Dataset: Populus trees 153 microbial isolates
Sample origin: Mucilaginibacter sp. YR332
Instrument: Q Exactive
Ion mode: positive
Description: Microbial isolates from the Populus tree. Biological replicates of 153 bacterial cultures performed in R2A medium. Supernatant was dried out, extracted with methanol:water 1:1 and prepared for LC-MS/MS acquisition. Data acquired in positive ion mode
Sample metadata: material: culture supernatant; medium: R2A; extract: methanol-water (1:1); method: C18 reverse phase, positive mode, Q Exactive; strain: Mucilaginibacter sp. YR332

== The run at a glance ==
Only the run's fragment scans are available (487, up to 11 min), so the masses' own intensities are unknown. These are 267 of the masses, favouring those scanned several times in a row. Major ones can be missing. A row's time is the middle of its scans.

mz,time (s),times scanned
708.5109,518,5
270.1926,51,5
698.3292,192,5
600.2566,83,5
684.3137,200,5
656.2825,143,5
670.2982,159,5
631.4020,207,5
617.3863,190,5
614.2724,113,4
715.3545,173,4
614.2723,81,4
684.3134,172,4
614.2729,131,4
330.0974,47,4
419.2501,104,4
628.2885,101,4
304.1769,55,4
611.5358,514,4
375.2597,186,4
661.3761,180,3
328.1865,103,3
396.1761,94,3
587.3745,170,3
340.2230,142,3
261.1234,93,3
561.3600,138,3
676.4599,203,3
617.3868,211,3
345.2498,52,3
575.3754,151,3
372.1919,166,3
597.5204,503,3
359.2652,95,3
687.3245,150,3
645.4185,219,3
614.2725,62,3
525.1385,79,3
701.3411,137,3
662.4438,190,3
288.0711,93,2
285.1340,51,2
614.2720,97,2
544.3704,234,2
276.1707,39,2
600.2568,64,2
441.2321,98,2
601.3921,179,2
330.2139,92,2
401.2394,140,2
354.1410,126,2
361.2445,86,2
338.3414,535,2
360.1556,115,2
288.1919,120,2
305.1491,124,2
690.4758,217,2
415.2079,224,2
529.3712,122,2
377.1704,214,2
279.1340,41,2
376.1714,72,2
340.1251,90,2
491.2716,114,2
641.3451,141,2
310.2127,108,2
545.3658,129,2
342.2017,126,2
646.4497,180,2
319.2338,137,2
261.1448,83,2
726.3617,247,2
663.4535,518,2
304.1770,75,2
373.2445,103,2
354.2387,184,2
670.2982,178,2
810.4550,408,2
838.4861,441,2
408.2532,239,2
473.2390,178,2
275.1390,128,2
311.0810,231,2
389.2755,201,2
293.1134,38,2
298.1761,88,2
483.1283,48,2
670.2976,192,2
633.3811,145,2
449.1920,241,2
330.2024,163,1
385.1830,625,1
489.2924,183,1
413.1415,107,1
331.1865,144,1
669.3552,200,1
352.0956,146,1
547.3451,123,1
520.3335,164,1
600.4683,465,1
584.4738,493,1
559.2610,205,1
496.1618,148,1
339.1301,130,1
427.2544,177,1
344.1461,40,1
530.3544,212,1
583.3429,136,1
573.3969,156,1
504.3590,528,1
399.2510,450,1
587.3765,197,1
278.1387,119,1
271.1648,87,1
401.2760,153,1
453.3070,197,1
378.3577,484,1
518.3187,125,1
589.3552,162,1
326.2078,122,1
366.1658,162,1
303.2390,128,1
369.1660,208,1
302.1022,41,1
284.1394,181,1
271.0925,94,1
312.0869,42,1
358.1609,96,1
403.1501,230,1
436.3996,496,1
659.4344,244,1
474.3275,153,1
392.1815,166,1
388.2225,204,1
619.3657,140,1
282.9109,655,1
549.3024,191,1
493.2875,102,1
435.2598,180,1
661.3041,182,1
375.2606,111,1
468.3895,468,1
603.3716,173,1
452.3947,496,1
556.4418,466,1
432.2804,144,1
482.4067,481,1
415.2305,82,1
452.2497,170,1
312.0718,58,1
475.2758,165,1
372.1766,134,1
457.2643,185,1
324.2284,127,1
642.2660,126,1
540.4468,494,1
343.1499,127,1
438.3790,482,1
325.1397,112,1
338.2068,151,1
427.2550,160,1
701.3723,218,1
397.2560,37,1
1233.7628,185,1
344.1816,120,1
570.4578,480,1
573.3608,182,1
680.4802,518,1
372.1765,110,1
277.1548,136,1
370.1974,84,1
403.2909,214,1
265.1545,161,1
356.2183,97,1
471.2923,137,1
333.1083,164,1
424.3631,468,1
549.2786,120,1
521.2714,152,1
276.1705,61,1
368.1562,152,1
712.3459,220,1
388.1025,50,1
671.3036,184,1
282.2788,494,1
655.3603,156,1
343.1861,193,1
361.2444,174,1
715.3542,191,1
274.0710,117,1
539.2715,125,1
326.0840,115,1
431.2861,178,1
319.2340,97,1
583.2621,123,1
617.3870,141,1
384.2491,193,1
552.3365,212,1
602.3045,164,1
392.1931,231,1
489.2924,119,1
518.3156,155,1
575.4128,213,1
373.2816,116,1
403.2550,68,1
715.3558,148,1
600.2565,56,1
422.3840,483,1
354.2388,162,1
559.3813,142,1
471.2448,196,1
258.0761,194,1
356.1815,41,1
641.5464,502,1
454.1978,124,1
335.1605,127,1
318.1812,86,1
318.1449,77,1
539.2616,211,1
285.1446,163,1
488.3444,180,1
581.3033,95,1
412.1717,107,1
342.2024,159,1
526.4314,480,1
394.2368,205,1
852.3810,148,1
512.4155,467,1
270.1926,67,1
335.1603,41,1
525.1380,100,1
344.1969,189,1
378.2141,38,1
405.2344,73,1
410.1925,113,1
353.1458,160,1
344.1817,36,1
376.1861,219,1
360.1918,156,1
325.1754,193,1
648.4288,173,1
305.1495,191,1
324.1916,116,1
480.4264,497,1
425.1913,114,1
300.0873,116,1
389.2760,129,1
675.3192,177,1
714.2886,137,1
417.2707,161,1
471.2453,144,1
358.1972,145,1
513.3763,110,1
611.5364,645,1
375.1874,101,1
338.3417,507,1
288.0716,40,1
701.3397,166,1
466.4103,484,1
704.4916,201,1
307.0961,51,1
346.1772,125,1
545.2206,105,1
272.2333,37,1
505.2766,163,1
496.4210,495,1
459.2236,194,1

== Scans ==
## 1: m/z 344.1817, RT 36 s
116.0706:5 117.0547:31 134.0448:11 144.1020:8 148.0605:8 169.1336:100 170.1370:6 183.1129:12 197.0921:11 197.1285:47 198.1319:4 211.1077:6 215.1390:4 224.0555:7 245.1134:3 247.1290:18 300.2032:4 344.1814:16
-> Fragments: 197.1285 C10H17N2O2+, 169.1336 C9H17N2O+, 117.0547 C5H9O3+. [M+H]+ of C15H25N3O6; a weak lead is Pro-Val-Glu, CC(C)C(NC(=O)C1CCCN1)C(=O)NC(CCC(=O)O)C(=O)O or something close to it. Estimated probability 0.51.

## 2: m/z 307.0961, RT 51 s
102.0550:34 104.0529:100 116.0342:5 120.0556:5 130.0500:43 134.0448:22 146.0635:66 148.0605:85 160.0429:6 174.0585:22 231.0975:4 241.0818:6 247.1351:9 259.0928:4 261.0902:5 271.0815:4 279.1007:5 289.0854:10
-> Precursor loses H2O to 289.0854. Assigned product ions: 148.0605 C5H10NO4+, 146.0635 C6H12NOS+, 130.0500 C5H8NO3+, 104.0529 C4H10NS+. [M+H]+ of C11H18N2O6S; a weak lead is CSCCC(NC(=O)C(CC(=O)O)NC(C)=O)C(=O)O or something close to it. Estimated probability 0.50. Likely class: Carboxylic acids and derivatives.

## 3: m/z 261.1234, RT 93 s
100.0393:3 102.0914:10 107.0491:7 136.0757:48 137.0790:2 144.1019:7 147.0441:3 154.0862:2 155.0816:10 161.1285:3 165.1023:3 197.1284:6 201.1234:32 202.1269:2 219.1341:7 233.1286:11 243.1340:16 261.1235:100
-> Fragment formulas: 233.1286 C13H17N2O2+, 155.0816 C7H11N2O2+, 136.0757 C8H10NO+. [M+H]+ of C14H16N2O3: cyclo(tyrosyl-prolyl), O=C1NC(Cc2ccc(O)cc2)C(=O)N2CCCC12, or an isomer much like it. Estimated probability 0.96. Likely class: Carboxylic acids and derivatives.
Chance of each structure for C14H16N2O3 [M+H]+: cyclo(tyrosyl-prolyl), O=C1NC(Cc2ccc(O)cc2)C(=O)N2CCCC12 (50%); none of these (50%)

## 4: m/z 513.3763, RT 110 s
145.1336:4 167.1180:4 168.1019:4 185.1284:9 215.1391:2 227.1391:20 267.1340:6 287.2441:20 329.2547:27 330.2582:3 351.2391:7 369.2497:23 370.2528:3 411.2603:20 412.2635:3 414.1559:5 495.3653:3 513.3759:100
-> Precursor loses H2O to 495.3653. Peaks explained: 369.2497 C18H33N4O4+, 329.2547 C16H33N4O3+, 287.2441 C14H31N4O2+, 227.1391 C11H19N2O3+. Tentatively CC(=O)NCCCCCNC(=O)CCC(=O)NCCCCCNC(=O)CCC(=O)NCCCCCN (C25H48N6O5, [M+H]+). Estimated probability 0.57. Likely class: Carboxylic acids and derivatives.
Chance of each structure for C25H48N6O5 [M+H]+: CC(=O)NCCCCCNC(=O)CCC(=O)NCCCCCNC(=O)CCC(=O)NCCCCCN (57%); none of these (43%)

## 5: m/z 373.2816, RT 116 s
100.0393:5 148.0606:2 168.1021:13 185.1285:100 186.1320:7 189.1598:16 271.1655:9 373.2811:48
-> [M+H]+ of C18H36N4O4; a weak lead is Lys-Ile-Leu, CCC(C)C(NC(=O)C(N)CCCCN)C(=O)NC(CC(C)C)C(=O)O or something close to it. Estimated probability 0.51. Likely class: Polypeptides. A better scan would help confirm this.

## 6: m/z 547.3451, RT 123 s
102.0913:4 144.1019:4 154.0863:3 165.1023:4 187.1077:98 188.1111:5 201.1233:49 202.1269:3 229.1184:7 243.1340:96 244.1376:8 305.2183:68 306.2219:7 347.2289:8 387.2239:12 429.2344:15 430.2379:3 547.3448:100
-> Peaks explained: 305.2183 C13H29N4O4+, 243.1340 C11H19N2O4+, 201.1233 C9H17N2O3+, 187.1077 C8H15N2O3+. Tentatively CC(=O)N(O)CCCCCNC(=O)CCC(=O)N(O)CCCCCNC(=O)CCC(=O)N(O)CCCCN (C24H46N6O8, [M+H]+). Estimated probability 0.50. Likely class: Fatty Acyls.
Chance of each structure for C24H46N6O8 [M+H]+: CC(=O)N(O)CCCCCNC(=O)CCC(=O)N(O)CCCCCNC(=O)CCC(=O)N(O)CCCCN (50%); none of these (50%)

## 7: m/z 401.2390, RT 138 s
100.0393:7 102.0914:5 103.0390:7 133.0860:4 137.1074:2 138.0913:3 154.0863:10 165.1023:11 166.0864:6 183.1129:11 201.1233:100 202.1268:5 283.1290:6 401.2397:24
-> Formula C18H32N4O6, ion [M+H]+. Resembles Bisucaberin (O=C1CCC(=O)N(O)CCCCCNC(=O)CCC(=O)N(O)CCCCCN1) but not peak for peak; possibly an isomer. (Phenylpropanoids and polyketides > Macrolactams)

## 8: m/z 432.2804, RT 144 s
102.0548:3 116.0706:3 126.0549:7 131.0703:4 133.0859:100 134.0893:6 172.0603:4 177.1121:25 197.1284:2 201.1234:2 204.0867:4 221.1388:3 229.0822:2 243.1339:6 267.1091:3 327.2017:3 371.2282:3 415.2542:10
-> Precursor loses NH3 to 415.2542. Fragments: 415.2542 C18H39O10+, 177.1121 C8H17O4+, 133.0859 C6H13O3+. Likely Nonaethylene glycol, OCCOCCOCCOCCOCCOCCOCCOCCOCCO (C18H38O10, [M+NH4]+). Estimated probability 0.89. Likely class: Organooxygen compounds.
Chance of each structure for C18H38O10 [M+NH4]+: Nonaethylene glycol, OCCOCCOCCOCCOCCOCCOCCOCCOCCO (89%); none of these (11%)

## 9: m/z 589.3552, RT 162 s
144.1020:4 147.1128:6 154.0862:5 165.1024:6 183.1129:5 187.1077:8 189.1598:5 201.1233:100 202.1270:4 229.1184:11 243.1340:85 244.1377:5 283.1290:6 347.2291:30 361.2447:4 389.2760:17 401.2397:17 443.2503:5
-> Peaks explained: 243.1340 C11H19N2O4+, 201.1233 C9H17N2O3+. [M+H]+ of C26H48N6O9; a weak lead is CC(=O)N(O)CCCCCNC(=O)CCC(=O)N(O)CCCCCNC(=O)CCC(=O)N(O)CCCCCNC=O or something close to it. Estimated probability 0.51. Likely class: Fatty Acyls.
Chance of each structure for C26H48N6O9 [M+H]+: CC(=O)N(O)CCCCCNC(=O)CCC(=O)N(O)CCCCCNC(=O)CCC(=O)N(O)CCCCCNC=O (15%); CC(=O)NCCCCN(O)C(=O)CCC(=O)NCCCCCN(O)C(=O)CCC(=O)NCCCCCN(O)C(C)=O (in silico) (4%); CC(=O)N(O)CCCCCNC(=O)CCC(=O)N(O)CCCCCNC(=O)CCC(=O)NCCCCC(N)C(=O)O (in silico) (3%); none of these (78%)

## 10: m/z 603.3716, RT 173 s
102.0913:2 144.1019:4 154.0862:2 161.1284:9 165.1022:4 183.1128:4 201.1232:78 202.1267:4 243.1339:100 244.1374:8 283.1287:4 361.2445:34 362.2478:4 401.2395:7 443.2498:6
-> Peaks explained: 361.2445 C16H33N4O5+, 243.1339 C11H19N2O4+, 201.1232 C9H17N2O3+, 161.1284 C7H17N2O2+. [M+H]+ of C27H50N6O9; probably CC(=O)NCCCCCN(O)C(=O)CCC(=O)NCCCCCN(O)C(=O)CCC(=O)NCCCCCN(O)C(C)=O or a near isomer. Estimated probability 0.73. Likely class: Fatty Acyls.
Chance of each structure for C27H50N6O9 [M+H]+: CC(=O)NCCCCCN(O)C(=O)CCC(=O)NCCCCCN(O)C(=O)CCC(=O)NCCCCCN(O)C(C)=O (19%); none of these (81%)

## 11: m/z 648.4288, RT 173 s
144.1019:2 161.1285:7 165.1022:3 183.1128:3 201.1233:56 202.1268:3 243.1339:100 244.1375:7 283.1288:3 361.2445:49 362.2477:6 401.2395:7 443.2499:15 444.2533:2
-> Fragments: 243.1339 C11H19N2O4+, 201.1233 C9H17N2O3+. Tentatively CC(=O)N(O)CCCCCNC(=O)CCC(=O)N(O)CCCCCNC(=O)CCC(=O)N(O)CCCCCNC(=O)C(C)C (C29H54N6O9, [M+NH4]+). Estimated probability 0.52. Likely class: Fatty Acyls.
Chance of each structure for C29H54N6O9 [M+NH4]+: CC(=O)N(O)CCCCCNC(=O)CCC(=O)N(O)CCCCCNC(=O)CCC(=O)N(O)CCCCCNC(=O)C(C)C (52%); CCCC(=O)NCCCCCN(O)C(=O)CCC(=O)NCCCCCN(O)C(=O)CCC(=O)NCCCCCN(O)C(C)=O (15%); none of these (33%)

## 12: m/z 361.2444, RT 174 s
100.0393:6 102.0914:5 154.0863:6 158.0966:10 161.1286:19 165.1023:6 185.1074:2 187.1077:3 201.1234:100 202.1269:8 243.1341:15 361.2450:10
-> Fragments: 243.1341 C11H19N2O4+, 201.1234 C9H17N2O3+, 165.1023 C9H13N2O+, 161.1286 C7H17N2O2+, 158.0966 C11H12N+, 154.0863 C8H12NO2+. Likely CC(=O)N(O)CCCCCNC(=O)CCC(=O)N(O)CCCCCN (C16H32N4O5, [M+H]+). Estimated probability 0.74. Likely class: Fatty Acyls.
Chance of each structure for C16H32N4O5 [M+H]+: CC(=O)N(O)CCCCCNC(=O)CCC(=O)N(O)CCCCCN (74%); none of these (26%)

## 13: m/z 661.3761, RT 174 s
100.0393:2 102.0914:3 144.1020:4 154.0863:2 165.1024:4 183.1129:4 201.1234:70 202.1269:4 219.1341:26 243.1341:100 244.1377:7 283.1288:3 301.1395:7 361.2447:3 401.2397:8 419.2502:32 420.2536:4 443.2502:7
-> Fragment formulas: 419.2502 C18H35N4O7+, 301.1395 C13H21N2O6+, 243.1341 C11H19N2O4+, 219.1341 C9H19N2O4+, 201.1234 C9H17N2O3+. Tentatively N-Succinyldesferrioxamine B, CC(=O)N(O)CCCCCNC(=O)CCC(=O)N(O)CCCCCNC(=O)CCC(=O)N(O)CCCCCNC(=O)CCC(=O)O (C29H52N6O11, [M+H]+). Estimated probability 0.52. Likely class: Fatty Acyls.
Chance of each structure for C29H52N6O11 [M+H]+: N-Succinyldesferrioxamine B, CC(=O)N(O)CCCCCNC(=O)CCC(=O)N(O)CCCCCNC(=O)CCC(=O)N(O)CCCCCNC(=O)CCC(=O)O (52%); none of these (48%)

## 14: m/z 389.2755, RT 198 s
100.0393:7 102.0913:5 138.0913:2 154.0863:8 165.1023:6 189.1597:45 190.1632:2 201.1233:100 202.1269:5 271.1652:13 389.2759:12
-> Fragment formulas: 271.1652 C13H23N2O4+, 201.1233 C9H17N2O3+, 189.1597 C9H21N2O2+, 154.0863 C8H12NO2+. [M+H]+ of C18H36N4O5; a weak lead is CCCC(=O)N(O)CCCCCNC(=O)CCC(=O)N(O)CCCCCN or something close to it. Estimated probability 0.52. Likely class: Fatty Acyls.
Chance of each structure for C18H36N4O5 [M+H]+: CCCC(=O)N(O)CCCCCNC(=O)CCC(=O)N(O)CCCCCN (47%); none of these (53%)

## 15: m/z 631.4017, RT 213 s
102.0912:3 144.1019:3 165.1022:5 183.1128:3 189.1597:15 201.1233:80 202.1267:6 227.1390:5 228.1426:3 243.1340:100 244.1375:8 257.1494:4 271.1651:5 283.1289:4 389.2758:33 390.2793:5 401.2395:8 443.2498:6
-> Fragments: 443.2498 C20H35N4O7+, 401.2395 C18H33N4O6+, 389.2758 C18H37N4O5+, 243.1340 C11H19N2O4+, 201.1233 C9H17N2O3+, 189.1597 C9H21N2O2+. [M+H]+ of C29H54N6O9; a weak lead is CCCC(=O)NCCCCCN(O)C(=O)CCC(=O)NCCCCCN(O)C(=O)CCC(=O)NCCCCCN(O)C(C)=O or something close to it. Estimated probability 0.53. Likely class: Fatty Acyls.

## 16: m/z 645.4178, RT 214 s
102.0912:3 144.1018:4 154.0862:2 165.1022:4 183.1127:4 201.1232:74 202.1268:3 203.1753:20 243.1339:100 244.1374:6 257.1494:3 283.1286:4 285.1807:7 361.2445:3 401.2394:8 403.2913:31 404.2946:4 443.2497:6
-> Assigned ions: 403.2913 C19H39N4O5+, 401.2394 C18H33N4O6+, 285.1807 C14H25N2O4+, 243.1339 C11H19N2O4+, 203.1753 C10H23N2O2+, 201.1232 C9H17N2O3+. [M+H]+ of C30H56N6O9; a weak lead is CC(=O)N(O)CCCCCNC(=O)CCC(=O)N(O)CCCCCNC(=O)CCC(=O)N(O)CCCCCNC(=O)CC(C)C or something close to it. Estimated probability 0.51. Likely class: Fatty Acyls.
Chance of each structure for C30H56N6O9 [M+H]+: CC(=O)N(O)CCCCCNC(=O)CCC(=O)N(O)CCCCCNC(=O)CCC(=O)N(O)CCCCCNC(=O)CC(C)C (14%); CCCCC(=O)NCCCCCN(O)C(=O)CCC(=O)NCCCCCN(O)C(=O)CCC(=O)NCCCCCN(O)C(C)=O (10%); none of these (76%)

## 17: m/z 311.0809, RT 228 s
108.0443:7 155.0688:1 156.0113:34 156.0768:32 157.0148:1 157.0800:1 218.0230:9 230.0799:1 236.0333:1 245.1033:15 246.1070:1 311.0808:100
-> Peaks explained: 245.1033 C12H13N4O2+, 218.0230 C6H8N3O4S+, 156.0768 C6H10N3O2+, 156.0113 C6H6NO2S+, 108.0443 C6H6NO+. [M+H]+, C12H14N4O4S, COc1cc(NS(=O)(=O)c2ccc(N)cc2)nc(OC)n1, Sulfadimethoxine [level 2]. (Benzene and substituted derivatives)

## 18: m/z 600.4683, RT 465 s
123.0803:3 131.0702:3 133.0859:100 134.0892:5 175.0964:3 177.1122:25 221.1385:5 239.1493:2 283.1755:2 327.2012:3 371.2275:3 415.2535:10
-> Fragments: 415.2535 C18H39O10+, 221.1385 C10H21O5+, 177.1122 C8H17O4+, 133.0859 C6H13O3+. [M+NH4]+ of C30H62O10; probably Polidocanol, CCCCCCCCCCCCOCCOCCOCCOCCOCCOCCOCCOCCOCCO or a near isomer. Estimated probability 0.76. Likely class: Organooxygen compounds.

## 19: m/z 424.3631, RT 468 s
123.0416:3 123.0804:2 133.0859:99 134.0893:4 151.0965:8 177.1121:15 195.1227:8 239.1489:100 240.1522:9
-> Assigned ions: 239.1489 C10H23O6+, 195.1227 C8H19O5+, 151.0965 C6H15O4+. [M+NH4]+ of C22H46O6; probably Laureth-5, CCCCCCCCCCCCOCCOCCOCCOCCOCCO or a near isomer. Estimated probability 0.79. Likely class: Organooxygen compounds.
Chance of each structure for C22H46O6 [M+NH4]+: Laureth-5, CCCCCCCCCCCCOCCOCCOCCOCCOCCO (44%); CCCCCCCCCCC(C)OCCOCCOCCOCCOCCO (17%); CCCCCCCCCC(CC)OCCOCCOCCOCCOCCO (4%); CCCCCCCC(CCCC)OCCOCCOCCOCCOCCO (3%); none of these (32%)

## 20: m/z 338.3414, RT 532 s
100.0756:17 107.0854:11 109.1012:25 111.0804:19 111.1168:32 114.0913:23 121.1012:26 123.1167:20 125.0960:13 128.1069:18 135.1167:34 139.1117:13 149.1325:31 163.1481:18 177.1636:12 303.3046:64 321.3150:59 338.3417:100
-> Fragment formulas: 321.3150 C22H41O+, 303.3046 C22H39+, 135.1167 C10H15+, 111.1168 C8H15+. C22H43NO, seen as [M+H]+: FA 22:1 amide. Belongs to fatty acid amide.

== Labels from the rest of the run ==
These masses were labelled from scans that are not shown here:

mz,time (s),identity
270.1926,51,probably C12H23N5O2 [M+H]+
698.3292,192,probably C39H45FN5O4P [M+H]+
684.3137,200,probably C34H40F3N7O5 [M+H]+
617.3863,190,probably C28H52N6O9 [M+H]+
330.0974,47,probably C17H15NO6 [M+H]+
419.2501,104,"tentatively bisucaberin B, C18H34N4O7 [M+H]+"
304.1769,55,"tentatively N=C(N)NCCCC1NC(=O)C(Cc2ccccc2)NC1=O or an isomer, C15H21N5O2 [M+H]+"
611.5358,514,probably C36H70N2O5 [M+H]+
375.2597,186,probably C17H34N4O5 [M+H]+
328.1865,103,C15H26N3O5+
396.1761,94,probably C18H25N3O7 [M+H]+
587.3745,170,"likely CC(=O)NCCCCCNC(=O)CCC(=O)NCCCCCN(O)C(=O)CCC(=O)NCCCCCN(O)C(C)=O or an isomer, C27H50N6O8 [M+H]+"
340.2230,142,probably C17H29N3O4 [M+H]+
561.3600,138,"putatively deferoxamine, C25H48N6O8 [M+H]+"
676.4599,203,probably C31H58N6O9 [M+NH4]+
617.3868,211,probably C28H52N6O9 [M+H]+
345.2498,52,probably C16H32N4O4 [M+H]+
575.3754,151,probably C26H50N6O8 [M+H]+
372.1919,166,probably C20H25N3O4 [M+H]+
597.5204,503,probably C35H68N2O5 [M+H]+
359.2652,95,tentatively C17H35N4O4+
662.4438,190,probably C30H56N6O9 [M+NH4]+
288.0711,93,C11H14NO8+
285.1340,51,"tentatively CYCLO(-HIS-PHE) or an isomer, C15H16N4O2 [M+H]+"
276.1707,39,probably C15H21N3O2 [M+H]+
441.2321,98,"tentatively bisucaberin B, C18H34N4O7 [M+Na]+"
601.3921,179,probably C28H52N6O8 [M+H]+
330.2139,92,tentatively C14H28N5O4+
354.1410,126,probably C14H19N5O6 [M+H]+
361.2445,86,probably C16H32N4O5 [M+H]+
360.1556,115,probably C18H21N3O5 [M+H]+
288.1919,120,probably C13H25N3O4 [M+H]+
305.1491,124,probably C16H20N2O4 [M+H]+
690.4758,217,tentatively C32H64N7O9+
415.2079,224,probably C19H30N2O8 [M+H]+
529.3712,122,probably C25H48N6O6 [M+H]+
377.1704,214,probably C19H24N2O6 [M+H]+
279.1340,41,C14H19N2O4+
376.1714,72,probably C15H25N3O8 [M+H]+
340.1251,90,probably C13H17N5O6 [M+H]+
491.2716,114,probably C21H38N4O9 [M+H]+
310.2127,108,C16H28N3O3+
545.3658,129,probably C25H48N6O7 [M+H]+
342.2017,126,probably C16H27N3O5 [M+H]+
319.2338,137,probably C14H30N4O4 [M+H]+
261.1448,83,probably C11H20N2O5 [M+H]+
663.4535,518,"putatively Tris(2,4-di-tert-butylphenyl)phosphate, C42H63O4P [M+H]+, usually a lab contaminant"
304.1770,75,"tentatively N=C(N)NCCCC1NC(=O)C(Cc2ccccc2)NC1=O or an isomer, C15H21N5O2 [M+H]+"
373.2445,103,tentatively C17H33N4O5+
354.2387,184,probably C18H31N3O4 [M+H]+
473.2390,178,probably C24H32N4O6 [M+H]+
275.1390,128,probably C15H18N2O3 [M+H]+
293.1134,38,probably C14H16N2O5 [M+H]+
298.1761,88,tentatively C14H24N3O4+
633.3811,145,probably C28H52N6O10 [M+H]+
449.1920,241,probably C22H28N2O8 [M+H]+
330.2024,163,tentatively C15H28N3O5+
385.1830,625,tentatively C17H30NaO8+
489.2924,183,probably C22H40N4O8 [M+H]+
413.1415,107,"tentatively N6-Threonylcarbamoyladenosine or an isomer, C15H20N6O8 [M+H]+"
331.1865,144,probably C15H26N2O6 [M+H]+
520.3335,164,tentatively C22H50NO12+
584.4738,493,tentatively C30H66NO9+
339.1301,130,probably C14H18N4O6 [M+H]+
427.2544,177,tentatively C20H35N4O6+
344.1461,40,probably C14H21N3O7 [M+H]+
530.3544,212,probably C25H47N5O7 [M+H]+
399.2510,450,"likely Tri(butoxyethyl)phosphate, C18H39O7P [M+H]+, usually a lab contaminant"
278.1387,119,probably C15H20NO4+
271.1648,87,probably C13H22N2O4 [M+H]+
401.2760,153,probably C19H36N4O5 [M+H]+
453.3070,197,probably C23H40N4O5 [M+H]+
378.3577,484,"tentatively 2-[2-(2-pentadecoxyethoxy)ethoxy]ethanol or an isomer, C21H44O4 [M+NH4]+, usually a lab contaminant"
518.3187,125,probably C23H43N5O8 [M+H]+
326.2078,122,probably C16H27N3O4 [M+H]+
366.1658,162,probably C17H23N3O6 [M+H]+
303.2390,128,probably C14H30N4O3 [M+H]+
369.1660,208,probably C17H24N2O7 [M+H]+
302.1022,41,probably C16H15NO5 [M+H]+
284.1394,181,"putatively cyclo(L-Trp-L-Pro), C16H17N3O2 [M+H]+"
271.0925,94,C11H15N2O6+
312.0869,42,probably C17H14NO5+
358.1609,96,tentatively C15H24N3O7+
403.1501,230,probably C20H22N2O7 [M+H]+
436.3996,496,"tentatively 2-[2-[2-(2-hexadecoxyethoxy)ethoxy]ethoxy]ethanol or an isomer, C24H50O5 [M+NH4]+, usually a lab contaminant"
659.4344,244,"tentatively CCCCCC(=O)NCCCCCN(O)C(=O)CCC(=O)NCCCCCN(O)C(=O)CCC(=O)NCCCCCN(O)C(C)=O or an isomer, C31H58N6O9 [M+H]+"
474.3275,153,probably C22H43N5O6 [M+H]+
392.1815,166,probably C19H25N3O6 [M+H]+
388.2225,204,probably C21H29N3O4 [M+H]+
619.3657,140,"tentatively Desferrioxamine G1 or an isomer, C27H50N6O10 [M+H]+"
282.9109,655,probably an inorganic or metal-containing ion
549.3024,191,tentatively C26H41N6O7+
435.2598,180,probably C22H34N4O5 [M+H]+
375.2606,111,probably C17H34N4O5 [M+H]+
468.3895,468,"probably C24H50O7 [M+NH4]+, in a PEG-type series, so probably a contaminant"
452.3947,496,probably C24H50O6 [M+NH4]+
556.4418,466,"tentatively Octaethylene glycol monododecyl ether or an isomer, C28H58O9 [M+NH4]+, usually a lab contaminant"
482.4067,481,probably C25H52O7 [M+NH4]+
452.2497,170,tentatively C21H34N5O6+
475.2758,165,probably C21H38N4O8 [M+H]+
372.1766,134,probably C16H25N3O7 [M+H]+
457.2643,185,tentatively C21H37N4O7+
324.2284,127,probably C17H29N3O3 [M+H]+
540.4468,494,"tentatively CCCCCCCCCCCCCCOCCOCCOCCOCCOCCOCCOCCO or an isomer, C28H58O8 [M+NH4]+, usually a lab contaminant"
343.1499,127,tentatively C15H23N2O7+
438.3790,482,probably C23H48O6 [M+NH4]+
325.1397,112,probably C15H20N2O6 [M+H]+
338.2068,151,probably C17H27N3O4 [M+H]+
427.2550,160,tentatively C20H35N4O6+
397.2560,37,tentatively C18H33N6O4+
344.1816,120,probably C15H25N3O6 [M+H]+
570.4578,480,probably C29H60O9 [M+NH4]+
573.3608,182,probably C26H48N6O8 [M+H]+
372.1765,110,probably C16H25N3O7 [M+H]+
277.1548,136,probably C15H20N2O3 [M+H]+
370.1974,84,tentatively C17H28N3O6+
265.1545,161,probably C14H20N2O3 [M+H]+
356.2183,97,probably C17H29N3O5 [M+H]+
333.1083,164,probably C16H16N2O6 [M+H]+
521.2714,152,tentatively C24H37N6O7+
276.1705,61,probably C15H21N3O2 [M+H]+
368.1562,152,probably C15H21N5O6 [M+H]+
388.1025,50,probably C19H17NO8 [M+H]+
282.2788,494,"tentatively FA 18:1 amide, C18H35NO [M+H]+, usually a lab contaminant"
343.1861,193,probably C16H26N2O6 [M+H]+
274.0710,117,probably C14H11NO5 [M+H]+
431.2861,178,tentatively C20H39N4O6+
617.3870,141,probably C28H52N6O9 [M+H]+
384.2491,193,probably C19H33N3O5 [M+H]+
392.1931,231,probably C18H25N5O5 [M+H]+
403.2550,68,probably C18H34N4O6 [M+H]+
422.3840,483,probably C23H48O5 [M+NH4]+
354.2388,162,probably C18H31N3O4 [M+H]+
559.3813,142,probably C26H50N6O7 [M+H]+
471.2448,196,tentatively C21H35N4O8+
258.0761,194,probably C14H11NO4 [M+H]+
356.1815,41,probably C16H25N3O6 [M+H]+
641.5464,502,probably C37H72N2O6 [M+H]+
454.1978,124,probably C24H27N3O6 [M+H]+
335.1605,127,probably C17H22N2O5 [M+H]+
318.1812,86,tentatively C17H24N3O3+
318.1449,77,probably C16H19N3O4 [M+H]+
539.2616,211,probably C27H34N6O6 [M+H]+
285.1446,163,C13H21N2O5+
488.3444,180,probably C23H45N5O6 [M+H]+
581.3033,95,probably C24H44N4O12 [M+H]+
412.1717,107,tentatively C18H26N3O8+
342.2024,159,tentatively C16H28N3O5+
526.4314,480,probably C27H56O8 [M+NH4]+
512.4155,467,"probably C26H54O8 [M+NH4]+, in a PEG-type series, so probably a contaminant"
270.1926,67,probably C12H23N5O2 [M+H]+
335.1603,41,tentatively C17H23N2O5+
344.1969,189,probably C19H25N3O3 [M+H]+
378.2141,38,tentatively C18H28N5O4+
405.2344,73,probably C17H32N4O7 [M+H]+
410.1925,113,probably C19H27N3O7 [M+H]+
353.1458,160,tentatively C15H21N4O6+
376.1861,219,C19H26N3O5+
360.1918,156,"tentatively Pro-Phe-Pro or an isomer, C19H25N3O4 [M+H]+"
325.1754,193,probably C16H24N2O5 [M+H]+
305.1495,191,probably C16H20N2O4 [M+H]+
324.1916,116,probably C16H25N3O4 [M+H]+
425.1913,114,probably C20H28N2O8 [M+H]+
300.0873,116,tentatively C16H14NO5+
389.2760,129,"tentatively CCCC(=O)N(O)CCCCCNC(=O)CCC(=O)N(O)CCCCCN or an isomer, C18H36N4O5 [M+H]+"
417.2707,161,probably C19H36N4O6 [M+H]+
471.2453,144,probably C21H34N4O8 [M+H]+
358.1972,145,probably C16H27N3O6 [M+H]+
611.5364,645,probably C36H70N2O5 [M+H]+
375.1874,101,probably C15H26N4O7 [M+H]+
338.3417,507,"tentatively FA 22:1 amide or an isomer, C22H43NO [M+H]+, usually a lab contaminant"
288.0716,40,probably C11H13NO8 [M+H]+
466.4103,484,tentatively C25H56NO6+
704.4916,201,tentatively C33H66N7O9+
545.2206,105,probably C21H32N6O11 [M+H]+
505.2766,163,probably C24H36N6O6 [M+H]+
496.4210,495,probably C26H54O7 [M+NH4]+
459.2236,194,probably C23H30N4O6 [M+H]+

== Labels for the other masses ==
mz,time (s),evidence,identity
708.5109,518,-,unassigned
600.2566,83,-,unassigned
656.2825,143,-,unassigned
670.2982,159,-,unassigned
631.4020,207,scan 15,"tentatively CCCC(=O)NCCCCCN(O)C(=O)CCC(=O)NCCCCCN(O)C(=O)CCC(=O)NCCCCCN(O)C(C)=O or an isomer, C29H54N6O9 [M+H]+"
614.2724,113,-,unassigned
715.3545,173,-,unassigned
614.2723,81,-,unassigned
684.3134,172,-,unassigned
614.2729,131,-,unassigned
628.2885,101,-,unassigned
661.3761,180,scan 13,"tentatively N-Succinyldesferrioxamine B, C29H52N6O11 [M+H]+"
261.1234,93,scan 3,"cyclo(tyrosyl-prolyl) or an isomer, C14H16N2O3 [M+H]+"
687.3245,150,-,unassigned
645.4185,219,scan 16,"tentatively CC(=O)N(O)CCCCCNC(=O)CCC(=O)N(O)CCCCCNC(=O)CCC(=O)N(O)CCCCCNC(=O)CC(C)C or an isomer, C30H56N6O9 [M+H]+"
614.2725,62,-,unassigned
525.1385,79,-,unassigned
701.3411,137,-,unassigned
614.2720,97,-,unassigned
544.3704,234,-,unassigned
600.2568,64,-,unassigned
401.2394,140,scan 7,"tentatively Bisucaberin or an isomer, C18H32N4O6 [M+H]+"
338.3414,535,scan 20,"putatively FA 22:1 amide, C22H43NO [M+H]+, usually a lab contaminant"
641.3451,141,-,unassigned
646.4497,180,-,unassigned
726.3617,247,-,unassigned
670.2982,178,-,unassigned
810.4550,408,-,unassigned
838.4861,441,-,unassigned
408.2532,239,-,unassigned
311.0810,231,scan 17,"putatively Sulfadimethoxine, C12H14N4O4S [M+H]+, often an added standard"
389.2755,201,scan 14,"tentatively CCCC(=O)N(O)CCCCCNC(=O)CCC(=O)N(O)CCCCCN or an isomer, C18H36N4O5 [M+H]+"
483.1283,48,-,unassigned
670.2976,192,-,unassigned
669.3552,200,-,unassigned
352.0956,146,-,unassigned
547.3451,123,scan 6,"tentatively CC(=O)N(O)CCCCCNC(=O)CCC(=O)N(O)CCCCCNC(=O)CCC(=O)N(O)CCCCN, C24H46N6O8 [M+H]+"
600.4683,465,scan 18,"likely Polidocanol or an isomer, C30H62O10 [M+NH4]+, usually a lab contaminant"
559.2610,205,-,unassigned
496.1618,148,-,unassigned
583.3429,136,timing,probably [M+Na]+ of the molecule that gives 561.3600 (putatively deferoxamine)
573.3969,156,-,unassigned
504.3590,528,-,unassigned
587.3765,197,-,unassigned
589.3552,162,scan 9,"tentatively CC(=O)N(O)CCCCCNC(=O)CCC(=O)N(O)CCCCCNC(=O)CCC(=O)N(O)CCCCCNC=O or an isomer, C26H48N6O9 [M+H]+"
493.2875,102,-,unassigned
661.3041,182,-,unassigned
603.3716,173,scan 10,"likely CC(=O)NCCCCCN(O)C(=O)CCC(=O)NCCCCCN(O)C(=O)CCC(=O)NCCCCCN(O)C(C)=O or an isomer, C27H50N6O9 [M+H]+"
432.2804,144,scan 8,"likely Nonaethylene glycol, C18H38O10 [M+NH4]+, usually a lab contaminant"
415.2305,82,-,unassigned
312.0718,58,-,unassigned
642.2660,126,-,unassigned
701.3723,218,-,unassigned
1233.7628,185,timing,probably [2M+H]+ of the molecule that gives 617.3863 (C28H52N6O9)
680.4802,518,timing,"probably [M+NH4]+ of the molecule that gives 663.4535 (putatively Tris(2,4-di-tert-butylphenyl)phosphate), usually a lab contaminant"
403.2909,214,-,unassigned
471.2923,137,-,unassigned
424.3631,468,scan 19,"likely Laureth-5 or an isomer, C22H46O6 [M+NH4]+, usually a lab contaminant"
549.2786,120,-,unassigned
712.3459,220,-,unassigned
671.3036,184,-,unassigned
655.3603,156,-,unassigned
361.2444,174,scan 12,"likely CC(=O)N(O)CCCCCNC(=O)CCC(=O)N(O)CCCCCN, C16H32N4O5 [M+H]+"
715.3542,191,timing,probably [M+NH4]+ of the molecule that gives 698.3292 (C39H45FN5O4P)
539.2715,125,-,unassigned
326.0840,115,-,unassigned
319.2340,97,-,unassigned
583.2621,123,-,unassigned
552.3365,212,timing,probably [M+Na]+ of the molecule that gives 530.3544 (C25H47N5O7)
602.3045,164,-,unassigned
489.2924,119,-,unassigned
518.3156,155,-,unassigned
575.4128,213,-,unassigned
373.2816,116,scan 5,"tentatively Lys-Ile-Leu or an isomer, C18H36N4O4 [M+H]+"
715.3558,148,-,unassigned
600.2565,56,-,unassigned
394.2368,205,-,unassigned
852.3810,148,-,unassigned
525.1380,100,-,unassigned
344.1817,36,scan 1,"tentatively Pro-Val-Glu or an isomer, C15H25N3O6 [M+H]+"
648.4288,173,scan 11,"tentatively CC(=O)N(O)CCCCCNC(=O)CCC(=O)N(O)CCCCCNC(=O)CCC(=O)N(O)CCCCCNC(=O)C(C)C, C29H54N6O9 [M+NH4]+"
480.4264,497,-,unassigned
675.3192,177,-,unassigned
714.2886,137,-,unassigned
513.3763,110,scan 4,"tentatively CC(=O)NCCCCCNC(=O)CCC(=O)NCCCCCNC(=O)CCC(=O)NCCCCCN, C25H48N6O5 [M+H]+, usually a lab contaminant"
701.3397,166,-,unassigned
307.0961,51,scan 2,"tentatively CSCCC(NC(=O)C(CC(=O)O)NC(C)=O)C(=O)O or an isomer, C11H18N2O6S [M+H]+"
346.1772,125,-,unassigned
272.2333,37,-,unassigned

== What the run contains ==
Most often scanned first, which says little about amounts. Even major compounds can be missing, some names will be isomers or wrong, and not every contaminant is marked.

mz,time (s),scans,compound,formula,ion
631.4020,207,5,tentatively CCCC(=O)NCCCCCN(O)C(=O)CCC(=O)NCCCCCN(O)C(=O)CCC(=O)NCCCCCN(O)C(C)=O or an isomer,C29H54N6O9,[M+H]+
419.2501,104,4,tentatively bisucaberin B,C18H34N4O7,[M+H]+
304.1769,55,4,tentatively N=C(N)NCCCC1NC(=O)C(Cc2ccccc2)NC1=O or an isomer,C15H21N5O2,[M+H]+
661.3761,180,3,tentatively N-Succinyldesferrioxamine B,C29H52N6O11,[M+H]+
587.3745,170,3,likely CC(=O)NCCCCCNC(=O)CCC(=O)NCCCCCN(O)C(=O)CCC(=O)NCCCCCN(O)C(C)=O or an isomer,C27H50N6O8,[M+H]+
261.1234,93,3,cyclo(tyrosyl-prolyl) or an isomer,C14H16N2O3,[M+H]+
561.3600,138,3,putatively deferoxamine,C25H48N6O8,[M+H]+
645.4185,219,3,tentatively CC(=O)N(O)CCCCCNC(=O)CCC(=O)N(O)CCCCCNC(=O)CCC(=O)N(O)CCCCCNC(=O)CC(C)C or an isomer,C30H56N6O9,[M+H]+
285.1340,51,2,tentatively CYCLO(-HIS-PHE) or an isomer,C15H16N4O2,[M+H]+
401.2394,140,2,tentatively Bisucaberin or an isomer,C18H32N4O6,[M+H]+
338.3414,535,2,"putatively FA 22:1 amide, usually a lab contaminant",C22H43NO,[M+H]+
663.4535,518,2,"putatively Tris(2,4-di-tert-butylphenyl)phosphate, usually a lab contaminant",C42H63O4P,[M+H]+
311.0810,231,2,"putatively Sulfadimethoxine, often an added standard",C12H14N4O4S,[M+H]+
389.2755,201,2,tentatively CCCC(=O)N(O)CCCCCNC(=O)CCC(=O)N(O)CCCCCN or an isomer,C18H36N4O5,[M+H]+
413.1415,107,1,tentatively N6-Threonylcarbamoyladenosine or an isomer,C15H20N6O8,[M+H]+
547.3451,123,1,tentatively CC(=O)N(O)CCCCCNC(=O)CCC(=O)N(O)CCCCCNC(=O)CCC(=O)N(O)CCCCN,C24H46N6O8,[M+H]+
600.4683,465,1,"likely Polidocanol or an isomer, usually a lab contaminant",C30H62O10,[M+NH4]+
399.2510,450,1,"likely Tri(butoxyethyl)phosphate, usually a lab contaminant",C18H39O7P,[M+H]+
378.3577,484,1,"tentatively 2-[2-(2-pentadecoxyethoxy)ethoxy]ethanol or an isomer, usually a lab contaminant",C21H44O4,[M+NH4]+
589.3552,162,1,tentatively CC(=O)N(O)CCCCCNC(=O)CCC(=O)N(O)CCCCCNC(=O)CCC(=O)N(O)CCCCCNC=O or an isomer,C26H48N6O9,[M+H]+
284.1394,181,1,putatively cyclo(L-Trp-L-Pro),C16H17N3O2,[M+H]+
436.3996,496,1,"tentatively 2-[2-[2-(2-hexadecoxyethoxy)ethoxy]ethoxy]ethanol or an isomer, usually a lab contaminant",C24H50O5,[M+NH4]+
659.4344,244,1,tentatively CCCCCC(=O)NCCCCCN(O)C(=O)CCC(=O)NCCCCCN(O)C(=O)CCC(=O)NCCCCCN(O)C(C)=O or an isomer,C31H58N6O9,[M+H]+
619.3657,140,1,tentatively Desferrioxamine G1 or an isomer,C27H50N6O10,[M+H]+
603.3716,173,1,likely CC(=O)NCCCCCN(O)C(=O)CCC(=O)NCCCCCN(O)C(=O)CCC(=O)NCCCCCN(O)C(C)=O or an isomer,C27H50N6O9,[M+H]+
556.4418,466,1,"tentatively Octaethylene glycol monododecyl ether or an isomer, usually a lab contaminant",C28H58O9,[M+NH4]+
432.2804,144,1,"likely Nonaethylene glycol, usually a lab contaminant",C18H38O10,[M+NH4]+
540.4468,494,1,"tentatively CCCCCCCCCCCCCCOCCOCCOCCOCCOCCOCCOCCO or an isomer, usually a lab contaminant",C28H58O8,[M+NH4]+
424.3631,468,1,"likely Laureth-5 or an isomer, usually a lab contaminant",C22H46O6,[M+NH4]+
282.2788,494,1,"tentatively FA 18:1 amide, usually a lab contaminant",C18H35NO,[M+H]+
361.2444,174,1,likely CC(=O)N(O)CCCCCNC(=O)CCC(=O)N(O)CCCCCN,C16H32N4O5,[M+H]+
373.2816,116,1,tentatively Lys-Ile-Leu or an isomer,C18H36N4O4,[M+H]+
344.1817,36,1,tentatively Pro-Val-Glu or an isomer,C15H25N3O6,[M+H]+
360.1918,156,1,tentatively Pro-Phe-Pro or an isomer,C19H25N3O4,[M+H]+
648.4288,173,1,tentatively CC(=O)N(O)CCCCCNC(=O)CCC(=O)N(O)CCCCCNC(=O)CCC(=O)N(O)CCCCCNC(=O)C(C)C,C29H54N6O9,[M+NH4]+
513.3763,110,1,"tentatively CC(=O)NCCCCCNC(=O)CCC(=O)NCCCCCNC(=O)CCC(=O)NCCCCCN, usually a lab contaminant",C25H48N6O5,[M+H]+
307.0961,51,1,tentatively CSCCC(NC(=O)C(CC(=O)O)NC(C)=O)C(=O)O or an isomer,C11H18N2O6S,[M+H]+